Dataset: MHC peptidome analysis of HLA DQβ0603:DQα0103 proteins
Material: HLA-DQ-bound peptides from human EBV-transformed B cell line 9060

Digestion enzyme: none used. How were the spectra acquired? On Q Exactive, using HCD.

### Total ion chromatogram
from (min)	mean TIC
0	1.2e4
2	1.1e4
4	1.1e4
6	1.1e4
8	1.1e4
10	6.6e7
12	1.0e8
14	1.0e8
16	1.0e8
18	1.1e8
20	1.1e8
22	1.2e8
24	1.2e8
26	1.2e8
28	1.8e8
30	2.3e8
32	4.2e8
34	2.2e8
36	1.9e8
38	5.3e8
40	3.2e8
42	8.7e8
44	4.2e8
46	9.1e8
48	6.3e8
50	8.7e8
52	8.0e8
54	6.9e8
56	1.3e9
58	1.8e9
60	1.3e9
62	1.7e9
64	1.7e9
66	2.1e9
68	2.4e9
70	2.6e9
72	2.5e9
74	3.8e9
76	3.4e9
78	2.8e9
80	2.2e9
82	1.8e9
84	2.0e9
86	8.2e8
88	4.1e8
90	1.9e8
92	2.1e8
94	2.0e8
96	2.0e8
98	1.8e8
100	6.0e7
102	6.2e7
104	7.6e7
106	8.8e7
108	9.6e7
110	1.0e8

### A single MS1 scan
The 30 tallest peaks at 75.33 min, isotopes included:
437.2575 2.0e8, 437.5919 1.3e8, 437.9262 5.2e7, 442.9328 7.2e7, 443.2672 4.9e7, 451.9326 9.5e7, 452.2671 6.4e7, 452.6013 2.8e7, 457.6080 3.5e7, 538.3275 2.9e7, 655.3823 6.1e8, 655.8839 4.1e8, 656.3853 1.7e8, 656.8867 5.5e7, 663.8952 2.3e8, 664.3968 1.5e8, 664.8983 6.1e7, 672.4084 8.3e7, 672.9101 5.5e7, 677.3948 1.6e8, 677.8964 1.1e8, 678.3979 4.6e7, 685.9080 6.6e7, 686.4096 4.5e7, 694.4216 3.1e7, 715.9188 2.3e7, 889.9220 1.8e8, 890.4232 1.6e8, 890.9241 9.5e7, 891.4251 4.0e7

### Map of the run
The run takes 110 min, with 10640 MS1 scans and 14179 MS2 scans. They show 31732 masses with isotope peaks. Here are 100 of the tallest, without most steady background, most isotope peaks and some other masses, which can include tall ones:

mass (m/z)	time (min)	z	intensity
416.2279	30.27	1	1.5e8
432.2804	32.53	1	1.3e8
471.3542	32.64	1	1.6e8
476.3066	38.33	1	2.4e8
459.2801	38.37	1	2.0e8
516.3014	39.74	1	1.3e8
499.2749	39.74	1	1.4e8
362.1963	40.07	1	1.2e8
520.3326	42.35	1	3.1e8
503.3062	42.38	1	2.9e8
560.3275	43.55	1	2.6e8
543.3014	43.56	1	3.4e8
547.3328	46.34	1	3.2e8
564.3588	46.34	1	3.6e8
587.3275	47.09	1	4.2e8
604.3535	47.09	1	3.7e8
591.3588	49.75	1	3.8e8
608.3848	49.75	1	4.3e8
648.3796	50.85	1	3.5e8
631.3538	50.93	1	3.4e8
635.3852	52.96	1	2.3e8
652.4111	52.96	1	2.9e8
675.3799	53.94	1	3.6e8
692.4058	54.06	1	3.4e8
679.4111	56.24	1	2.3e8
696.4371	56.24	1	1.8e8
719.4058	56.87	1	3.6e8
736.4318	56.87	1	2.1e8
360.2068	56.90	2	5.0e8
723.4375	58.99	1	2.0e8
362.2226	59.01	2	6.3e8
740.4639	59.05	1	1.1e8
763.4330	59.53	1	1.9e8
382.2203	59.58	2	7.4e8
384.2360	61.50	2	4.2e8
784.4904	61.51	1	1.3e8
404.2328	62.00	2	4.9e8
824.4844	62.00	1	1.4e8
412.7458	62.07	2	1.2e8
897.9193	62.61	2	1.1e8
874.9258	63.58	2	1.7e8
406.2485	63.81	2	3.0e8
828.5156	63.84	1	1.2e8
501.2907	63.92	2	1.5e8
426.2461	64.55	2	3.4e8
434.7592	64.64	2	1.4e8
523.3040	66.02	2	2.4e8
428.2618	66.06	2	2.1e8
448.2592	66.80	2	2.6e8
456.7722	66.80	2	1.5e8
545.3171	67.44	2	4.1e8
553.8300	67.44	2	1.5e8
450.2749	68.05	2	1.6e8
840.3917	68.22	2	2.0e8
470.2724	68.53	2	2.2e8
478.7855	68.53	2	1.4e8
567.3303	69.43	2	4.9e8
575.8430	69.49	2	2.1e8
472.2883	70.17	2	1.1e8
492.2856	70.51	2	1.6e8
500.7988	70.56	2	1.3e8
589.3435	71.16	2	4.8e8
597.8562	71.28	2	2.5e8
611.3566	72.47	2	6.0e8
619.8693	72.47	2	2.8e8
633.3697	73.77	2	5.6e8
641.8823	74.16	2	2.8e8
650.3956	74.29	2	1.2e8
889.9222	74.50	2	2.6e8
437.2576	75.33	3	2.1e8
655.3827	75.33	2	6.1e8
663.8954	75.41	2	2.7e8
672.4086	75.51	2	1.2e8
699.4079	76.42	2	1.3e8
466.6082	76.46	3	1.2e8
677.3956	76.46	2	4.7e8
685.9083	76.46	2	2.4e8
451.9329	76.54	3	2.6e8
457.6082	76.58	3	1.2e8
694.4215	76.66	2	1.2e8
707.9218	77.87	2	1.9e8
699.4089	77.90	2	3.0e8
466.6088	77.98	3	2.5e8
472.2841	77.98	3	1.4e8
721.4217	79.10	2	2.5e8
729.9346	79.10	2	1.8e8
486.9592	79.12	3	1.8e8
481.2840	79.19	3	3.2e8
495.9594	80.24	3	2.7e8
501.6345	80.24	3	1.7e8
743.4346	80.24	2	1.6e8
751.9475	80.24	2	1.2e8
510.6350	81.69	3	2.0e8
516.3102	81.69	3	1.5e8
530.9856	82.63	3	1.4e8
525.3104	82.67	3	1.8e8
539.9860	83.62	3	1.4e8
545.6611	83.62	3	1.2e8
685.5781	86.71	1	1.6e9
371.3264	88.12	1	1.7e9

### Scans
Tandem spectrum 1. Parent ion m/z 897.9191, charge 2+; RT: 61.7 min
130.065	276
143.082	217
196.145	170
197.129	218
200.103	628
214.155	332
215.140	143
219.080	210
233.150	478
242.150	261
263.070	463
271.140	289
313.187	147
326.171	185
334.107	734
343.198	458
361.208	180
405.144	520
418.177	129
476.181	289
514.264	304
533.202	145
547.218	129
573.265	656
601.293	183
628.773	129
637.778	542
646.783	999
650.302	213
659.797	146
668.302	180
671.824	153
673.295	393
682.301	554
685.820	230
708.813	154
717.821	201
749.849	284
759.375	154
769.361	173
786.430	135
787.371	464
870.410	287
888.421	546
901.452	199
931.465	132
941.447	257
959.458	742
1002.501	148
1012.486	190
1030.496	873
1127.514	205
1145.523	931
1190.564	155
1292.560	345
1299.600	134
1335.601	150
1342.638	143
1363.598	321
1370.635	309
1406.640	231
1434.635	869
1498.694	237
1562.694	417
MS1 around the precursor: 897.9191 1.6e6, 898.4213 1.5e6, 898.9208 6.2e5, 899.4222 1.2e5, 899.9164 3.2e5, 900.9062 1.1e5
Leading candidate: EDLRSWTAADM[Oxidation]AAQIT (confidence 99%)
Source protein: HLA class I histocompatibility antigen, A alpha chain (HLA-A, P04439) (or a close relative)
Assigned peaks:
ion	m/z
internal AA	143.082
internal AQ	200.103
internal QI-CO	214.155
y2-H2O	215.140
internal M[Oxidation]A	219.080
y2	233.150
internal QI	242.150
internal DM[Oxidation]	263.070
internal AAQ	271.140
internal AQI	313.187
internal ADM[Oxidation]	334.107
y3-H2O	343.198
y3	361.208
internal AADM[Oxidation]	405.144
internal M[Oxidation]AAQ	418.177
b4	514.264
b10++	573.265
b5	601.293
b11-H2O++	637.778
b11++	646.783
b12-H2O++	673.295
b12++	682.301
b13-H2O++	708.813
b13++	717.821
a6	759.375
b6-H2O	769.361
b6	787.371
b7-H2O	870.410
b7	888.421
a8	931.465
b8-H2O	941.447
b8	959.458
a9	1002.501
b9-H2O	1012.486
b9	1030.496
b10-H2O	1127.514
b10	1145.523
b11	1292.560
b12-CH4SO	1299.600
a12	1335.601
b12	1363.598
b13-CH4SO	1370.635
a13	1406.640
b13	1434.635
b14-CH4SO	1498.694
b14	1562.694

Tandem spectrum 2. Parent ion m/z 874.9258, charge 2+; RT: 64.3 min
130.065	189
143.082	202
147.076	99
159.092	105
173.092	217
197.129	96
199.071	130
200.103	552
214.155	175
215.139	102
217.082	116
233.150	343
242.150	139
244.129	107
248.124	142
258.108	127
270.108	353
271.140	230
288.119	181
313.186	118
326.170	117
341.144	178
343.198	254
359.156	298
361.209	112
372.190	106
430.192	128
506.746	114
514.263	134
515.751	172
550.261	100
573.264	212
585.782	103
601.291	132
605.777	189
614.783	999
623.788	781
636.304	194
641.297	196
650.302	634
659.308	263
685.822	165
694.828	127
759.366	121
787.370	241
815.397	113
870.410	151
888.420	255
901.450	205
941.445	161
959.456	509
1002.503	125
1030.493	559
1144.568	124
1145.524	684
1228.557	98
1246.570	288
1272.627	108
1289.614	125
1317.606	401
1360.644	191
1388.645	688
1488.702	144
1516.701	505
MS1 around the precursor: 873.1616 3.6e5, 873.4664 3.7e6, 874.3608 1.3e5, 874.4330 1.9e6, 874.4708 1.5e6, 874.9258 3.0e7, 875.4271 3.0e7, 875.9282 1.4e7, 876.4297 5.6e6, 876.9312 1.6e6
Leading candidate: EDLRSWTAADTAAQIT (confidence 99%)
Source protein: HLA class I histocompatibility antigen, B alpha chain (HLA-B, P01889) (or a close relative)
Assigned peaks:
ion	m/z
internal AA	143.082
W immonium	159.092
internal TA	173.092
internal AQ	200.103
internal QI-CO	214.155
y2-H2O	215.139
a2	217.082
y2	233.150
internal QI	242.150
internal TAA	244.129
internal AAD	258.108
internal ADT-H2O	270.108
internal AAQ	271.140
internal ADT	288.119
internal AQI	313.186
y3-H2O	343.198
internal TAAD	359.156
y3	361.209
internal TAAQ	372.190
b9-H2O++	506.746
b4	514.263
b9++	515.751
b10++	573.264
b5	601.291
b11-H2O++	614.783
b11++	623.788
b12-H2O++	650.302
b12++	659.308
b13-H2O++	685.822
b13++	694.828
b6	787.370
b15++	815.397
b7-H2O	870.410
b7	888.420
b8-H2O	941.445
b8	959.456
a9	1002.503
b9	1030.493
b10	1145.524
b11-H2O	1228.557
b11	1246.570
a12	1289.614
b12	1317.606
a13	1360.644
b13	1388.645
a14	1488.702
b14	1516.701

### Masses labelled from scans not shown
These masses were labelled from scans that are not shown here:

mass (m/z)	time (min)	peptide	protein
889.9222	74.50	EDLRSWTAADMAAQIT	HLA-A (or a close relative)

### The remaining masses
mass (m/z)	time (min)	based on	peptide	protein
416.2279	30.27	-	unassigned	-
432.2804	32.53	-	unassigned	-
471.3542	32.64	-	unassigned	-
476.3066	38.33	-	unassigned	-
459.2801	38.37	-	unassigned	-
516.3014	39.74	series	likely an ethoxylated polymer, one of a series with steps of C2H4O	-
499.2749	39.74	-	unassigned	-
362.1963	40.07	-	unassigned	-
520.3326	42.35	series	likely an ethoxylated polymer, one of a series with steps of C2H4O	-
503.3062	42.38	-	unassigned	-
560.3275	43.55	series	likely an ethoxylated polymer, one of a series with steps of C2H4O	-
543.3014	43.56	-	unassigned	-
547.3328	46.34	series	likely an ethoxylated polymer, one of a series with steps of C2H4O	-
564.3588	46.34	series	likely an ethoxylated polymer, one of a series with steps of C2H4O	-
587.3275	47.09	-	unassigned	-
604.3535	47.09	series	likely an ethoxylated polymer, one of a series with steps of C2H4O	-
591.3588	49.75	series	likely an ethoxylated polymer, one of a series with steps of C2H4O	-
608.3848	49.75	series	likely an ethoxylated polymer, one of a series with steps of C2H4O	-
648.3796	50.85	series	likely an ethoxylated polymer, one of a series with steps of C2H4O	-
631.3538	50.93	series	likely an ethoxylated polymer, one of a series with steps of C2H4O	-
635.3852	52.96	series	likely an ethoxylated polymer, one of a series with steps of C2H4O	-
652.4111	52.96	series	likely an ethoxylated polymer, one of a series with steps of C2H4O	-
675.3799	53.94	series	likely an ethoxylated polymer, one of a series with steps of C2H4O	-
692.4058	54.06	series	likely an ethoxylated polymer, one of a series with steps of C2H4O	-
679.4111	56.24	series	likely an ethoxylated polymer, one of a series with steps of C2H4O	-
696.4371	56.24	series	likely an ethoxylated polymer, one of a series with steps of C2H4O	-
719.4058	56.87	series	likely an ethoxylated polymer, one of a series with steps of C2H4O	-
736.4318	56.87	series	likely an ethoxylated polymer, one of a series with steps of C2H4O	-
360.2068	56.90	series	likely an ethoxylated polymer, one of a series with steps of C2H4O	-
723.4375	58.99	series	likely an ethoxylated polymer, one of a series with steps of C2H4O	-
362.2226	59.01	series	likely an ethoxylated polymer, one of a series with steps of C2H4O	-
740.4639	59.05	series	likely an ethoxylated polymer, one of a series with steps of C2H4O	-
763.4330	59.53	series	likely an ethoxylated polymer, one of a series with steps of C2H4O	-
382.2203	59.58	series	likely an ethoxylated polymer, one of a series with steps of C2H4O	-
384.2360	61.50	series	likely an ethoxylated polymer, one of a series with steps of C2H4O	-
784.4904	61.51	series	likely an ethoxylated polymer, one of a series with steps of C2H4O	-
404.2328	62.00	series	likely an ethoxylated polymer, one of a series with steps of C2H4O	-
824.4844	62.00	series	likely an ethoxylated polymer, one of a series with steps of C2H4O	-
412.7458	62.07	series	likely an ethoxylated polymer, one of a series with steps of C2H4O	-
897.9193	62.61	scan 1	EDLRSWTAADM[Oxidation]AAQIT	HLA-A (or a close relative)
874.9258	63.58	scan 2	EDLRSWTAADTAAQIT	HLA-B (or a close relative)
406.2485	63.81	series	likely an ethoxylated polymer, one of a series with steps of C2H4O	-
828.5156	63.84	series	likely an ethoxylated polymer, one of a series with steps of C2H4O	-
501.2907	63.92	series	likely an ethoxylated polymer, one of a series with steps of C2H4O	-
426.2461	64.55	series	likely an ethoxylated polymer, one of a series with steps of C2H4O	-
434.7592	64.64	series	likely an ethoxylated polymer, one of a series with steps of C2H4O	-
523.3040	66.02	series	likely an ethoxylated polymer, one of a series with steps of C2H4O	-
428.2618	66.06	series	likely an ethoxylated polymer, one of a series with steps of C2H4O	-
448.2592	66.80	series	likely an ethoxylated polymer, one of a series with steps of C2H4O	-
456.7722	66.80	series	likely an ethoxylated polymer, one of a series with steps of C2H4O	-
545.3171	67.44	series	likely an ethoxylated polymer, one of a series with steps of C2H4O	-
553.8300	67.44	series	likely an ethoxylated polymer, one of a series with steps of C2H4O	-
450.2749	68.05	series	likely an ethoxylated polymer, one of a series with steps of C2H4O	-
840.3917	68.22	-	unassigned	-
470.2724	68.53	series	likely an ethoxylated polymer, one of a series with steps of C2H4O	-
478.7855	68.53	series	likely an ethoxylated polymer, one of a series with steps of C2H4O	-
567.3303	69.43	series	likely an ethoxylated polymer, one of a series with steps of C2H4O	-
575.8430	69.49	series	likely an ethoxylated polymer, one of a series with steps of C2H4O	-
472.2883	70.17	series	likely an ethoxylated polymer, one of a series with steps of C2H4O	-
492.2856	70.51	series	likely an ethoxylated polymer, one of a series with steps of C2H4O	-
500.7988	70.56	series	likely an ethoxylated polymer, one of a series with steps of C2H4O	-
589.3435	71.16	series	likely an ethoxylated polymer, one of a series with steps of C2H4O	-
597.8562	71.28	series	likely an ethoxylated polymer, one of a series with steps of C2H4O	-
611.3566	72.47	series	likely an ethoxylated polymer, one of a series with steps of C2H4O	-
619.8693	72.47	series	likely an ethoxylated polymer, one of a series with steps of C2H4O	-
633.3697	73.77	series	likely an ethoxylated polymer, one of a series with steps of C2H4O	-
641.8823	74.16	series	likely an ethoxylated polymer, one of a series with steps of C2H4O	-
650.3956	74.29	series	likely an ethoxylated polymer, one of a series with steps of C2H4O	-
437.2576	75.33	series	likely an ethoxylated polymer, one of a series with steps of C2H4O	-
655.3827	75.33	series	likely an ethoxylated polymer, one of a series with steps of C2H4O	-
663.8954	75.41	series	likely an ethoxylated polymer, one of a series with steps of C2H4O	-
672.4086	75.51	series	likely an ethoxylated polymer, one of a series with steps of C2H4O	-
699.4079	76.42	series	likely an ethoxylated polymer, one of a series with steps of C2H4O	-
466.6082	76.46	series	likely an ethoxylated polymer, one of a series with steps of C2H4O	-
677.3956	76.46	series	likely an ethoxylated polymer, one of a series with steps of C2H4O	-
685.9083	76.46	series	likely an ethoxylated polymer, one of a series with steps of C2H4O	-
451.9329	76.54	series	likely an ethoxylated polymer, one of a series with steps of C2H4O	-
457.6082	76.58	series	likely an ethoxylated polymer, one of a series with steps of C2H4O	-
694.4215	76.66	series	likely an ethoxylated polymer, one of a series with steps of C2H4O	-
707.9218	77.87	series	likely an ethoxylated polymer, one of a series with steps of C2H4O	-
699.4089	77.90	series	likely an ethoxylated polymer, one of a series with steps of C2H4O	-
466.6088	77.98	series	likely an ethoxylated polymer, one of a series with steps of C2H4O	-
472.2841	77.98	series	likely an ethoxylated polymer, one of a series with steps of C2H4O	-
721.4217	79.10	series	likely an ethoxylated polymer, one of a series with steps of C2H4O	-
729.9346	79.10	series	likely an ethoxylated polymer, one of a series with steps of C2H4O	-
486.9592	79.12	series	likely an ethoxylated polymer, one of a series with steps of C2H4O	-
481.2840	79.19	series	likely an ethoxylated polymer, one of a series with steps of C2H4O	-
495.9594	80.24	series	likely an ethoxylated polymer, one of a series with steps of C2H4O	-
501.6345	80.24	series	likely an ethoxylated polymer, one of a series with steps of C2H4O	-
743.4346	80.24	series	likely an ethoxylated polymer, one of a series with steps of C2H4O	-
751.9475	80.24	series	likely an ethoxylated polymer, one of a series with steps of C2H4O	-
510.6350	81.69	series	likely an ethoxylated polymer, one of a series with steps of C2H4O	-
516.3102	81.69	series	likely an ethoxylated polymer, one of a series with steps of C2H4O	-
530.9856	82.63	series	likely an ethoxylated polymer, one of a series with steps of C2H4O	-
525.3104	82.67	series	likely an ethoxylated polymer, one of a series with steps of C2H4O	-
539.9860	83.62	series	likely an ethoxylated polymer, one of a series with steps of C2H4O	-
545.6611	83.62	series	likely an ethoxylated polymer, one of a series with steps of C2H4O	-
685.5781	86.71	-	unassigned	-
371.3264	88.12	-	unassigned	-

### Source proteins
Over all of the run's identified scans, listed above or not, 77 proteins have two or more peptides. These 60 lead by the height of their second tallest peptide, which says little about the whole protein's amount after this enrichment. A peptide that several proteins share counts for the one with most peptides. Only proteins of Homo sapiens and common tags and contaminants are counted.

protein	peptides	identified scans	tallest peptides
HLA class I histocompatibility antigen, A alpha chain (HLA-A, P04439) (or a close relative)	26	208	2.6e8 1.0e8 7.1e7
HLA class I histocompatibility antigen, B alpha chain (HLA-B, P01889)	26	109	1.7e8 6.4e7 5.9e7
HLA class I histocompatibility antigen, alpha chain E (HLA-E, P13747)	28	58	7.9e7 2.8e7 2.7e7
Sodium/potassium-transporting ATPase subunit alpha-1 (ATP1A1, P05023)	20	38	2.0e7 1.4e7 1.2e7
Ubiquitin-ribosomal protein eL40 fusion protein (UBA52, P62987) (or a close relative)	23	48	8.2e6 7.7e6 4.6e6
Heat shock cognate 71 kDa protein (HSPA8, P11142)	17	50	1.4e7 6.6e6 6.2e6
HLA class II histocompatibility antigen, DR alpha chain (HLA-DRA, P01903)	12	30	8.2e6 4.5e6 3.5e6
Heat shock 70 kDa protein 13 (HSPA13, P48723)	10	16	5.3e6 2.7e6 1.6e6
Lysosome-associated membrane glycoprotein 1 (LAMP1, P11279)	6	12	8.7e6 2.1e6 2.0e6
Guanine nucleotide-binding protein G(I)/G(S)/G(O) subunit gamma-2 (GNG2, P59768)	4	4	2.5e6 1.9e6 3.1e5
NEDD4 family-interacting protein 2 (NDFIP2, Q9NV92)	2	2	2.5e6 1.9e6
Integral membrane protein 2A (ITM2A, O43736)	5	6	2.2e6 1.8e6 7.6e5
Ferritin light chain (FTL, P02792)	5	8	1.5e6 1.5e6 8.1e5
Actin, cytoplasmic 1 (ACTB, P60709)	7	8	1.5e6 1.4e6 1.1e6
Trans-Golgi network integral membrane protein 2 (TGOLN2, O43493)	8	24	1.4e6 1.3e6 1.2e6
Desmoglein-2 (DSG2, Q14126)	9	15	3.3e6 1.3e6 8.2e5
Protein tyrosine phosphatase receptor type C-associated protein (PTPRCAP, Q14761)	10	12	1.4e6 1.2e6 1.2e6
Calcium-transporting ATPase type 2C member 1 (ATP2C1, P98194)	5	10	1.5e6 1.2e6 8.1e5
NEDD4-like E3 ubiquitin-protein ligase WWP2 (WWP2, O00308)	9	12	2.7e6 1.1e6 7.3e5
Lymphocyte activation gene 3 protein (LAG3, P18627)	5	7	2.4e7 1.1e6 1.1e6
Syntaxin-6 (STX6, O43752)	3	3	1.2e6 1.1e6 4.6e5
Basigin (BSG, P35613)	3	3	1.2e6 1.1e6 5.5e5
Small conductance calcium-activated potassium channel protein 3 (KCNN3, Q9UGI6)	3	12	1.7e6 8.3e5 3.8e5
Nucleobindin-1 (NUCB1, Q02818)	8	11	3.1e6 8.3e5 5.0e5
Carboxypeptidase D (CPD, O75976)	3	5	1.0e6 8.2e5 5.0e5
Intercellular adhesion molecule 3 (ICAM3, P32942)	6	8	1.3e6 7.9e5 6.9e5
Ras-related protein Rab-7a (RAB7A, P51149)	3	5	2.8e6 7.9e5 5.9e5
Serotransferrin (TF, Q29443, Bos taurus), a common contaminant	8	13	1.5e6 7.6e5 6.8e5
T-cell immunomodulatory protein (ITFG1, Q8TB96)	3	3	1.2e6 7.6e5 4.2e5
Cathepsin Z (CTSZ, Q9UBR2)	5	11	1.4e6 6.3e5 3.3e5
Casein kinase I isoform delta (CSNK1D, P48730)	4	6	1.2e6 6.0e5 2.7e5
ADP-ribosylation factor 1 (ARF1, P84077) (or a close relative)	3	4	9.6e5 5.6e5 3.5e5
HLA class I histocompatibility antigen, alpha chain F (HLA-F, P30511)	3	3	2.4e6 5.6e5 2.2e5
Kinase D-interacting substrate of 220 kDa (KIDINS220, Q9ULH0)	2	2	9.5e5 5.6e5
Tripeptidyl-peptidase 1 (TPP1, O14773)	3	4	1.9e6 5.5e5 1.9e5
HLA class II histocompatibility antigen, DQ alpha 1 chain (HLA-DQA1, P01909)	4	10	6.8e5 5.4e5 3.9e5
Heat shock 70 kDa protein 1A (HSPA1A, P0DMV8) (or a close relative)	4	6	5.7e5 5.2e5 4.0e5
Non-selective voltage-gated ion channel VDAC1 (VDAC1, P21796)	2	4	1.2e6 5.2e5
Protein disulfide-isomerase A3 (PDIA3, P30101)	2	4	7.9e5 4.8e5
Cathepsin D (CTSD, P07339)	2	2	1.0e6 4.6e5
Proline-rich transmembrane protein 3 (PRRT3, Q5FWE3)	8	14	1.1e6 4.5e5 3.1e5
Golgi reassembly-stacking protein 2 (GORASP2, Q9H8Y8)	2	4	6.0e5 4.4e5
Palmitoyl-protein thioesterase 1 (PPT1, P50897)	2	2	1.2e6 4.3e5
Apolipoprotein B-100 (APOB, P04114)	3	7	5.3e5 4.1e5 3.8e5
Ephrin type-B receptor 1 (EPHB1, P54762)	2	3	2.4e6 4.1e5
Pyruvate kinase PKM (PKM, P14618)	3	3	3.9e5 3.9e5 2.1e5
Integral membrane protein 2C (ITM2C, Q9NQX7)	3	5	5.8e5 3.8e5 2.5e5
Intercellular adhesion molecule 1 (ICAM1, P05362)	4	7	3.9e5 3.5e5 3.4e5
Tax1-binding protein 1 (TAX1BP1, Q86VP1)	4	9	3.6e5 3.3e5 1.8e5
Tumor necrosis factor receptor superfamily member 1B (TNFRSF1B, P20333)	3	3	1.4e6 3.3e5 1.2e5
Lysosomal acid lipase/cholesteryl ester hydrolase (LIPA, P38571)	5	6	7.3e5 3.1e5 2.9e5
Semaphorin-4D (SEMA4D, Q92854)	6	17	7.0e5 3.0e5 2.8e5
Calcium-binding and coiled-coil domain-containing protein 2 (CALCOCO2, Q13137)	2	4	6.1e5 3.0e5
Keratin, type II cytoskeletal 1 (KRT1, P04264), a common contaminant	2	3	5.3e5 2.9e5
Soluble calcium-activated nucleotidase 1 (CANT1, Q8WVQ1)	2	2	3.3e5 2.9e5
Alpha-galactosidase A (GLA, P06280)	2	6	6.1e5 2.7e5
Lymphotoxin-alpha (LTA, P01374)	2	4	4.4e5 2.7e5
Cation-independent mannose-6-phosphate receptor (IGF2R, P11717)	4	6	1.1e6 2.6e5 1.9e5
BCL2/adenovirus E1B 19 kDa protein-interacting protein 3-like (BNIP3L, O60238)	3	7	6.6e5 2.5e5 0
Membrane protein FAM174B (FAM174B, Q3ZCQ3)	3	4	2.8e5 2.5e5 1.7e5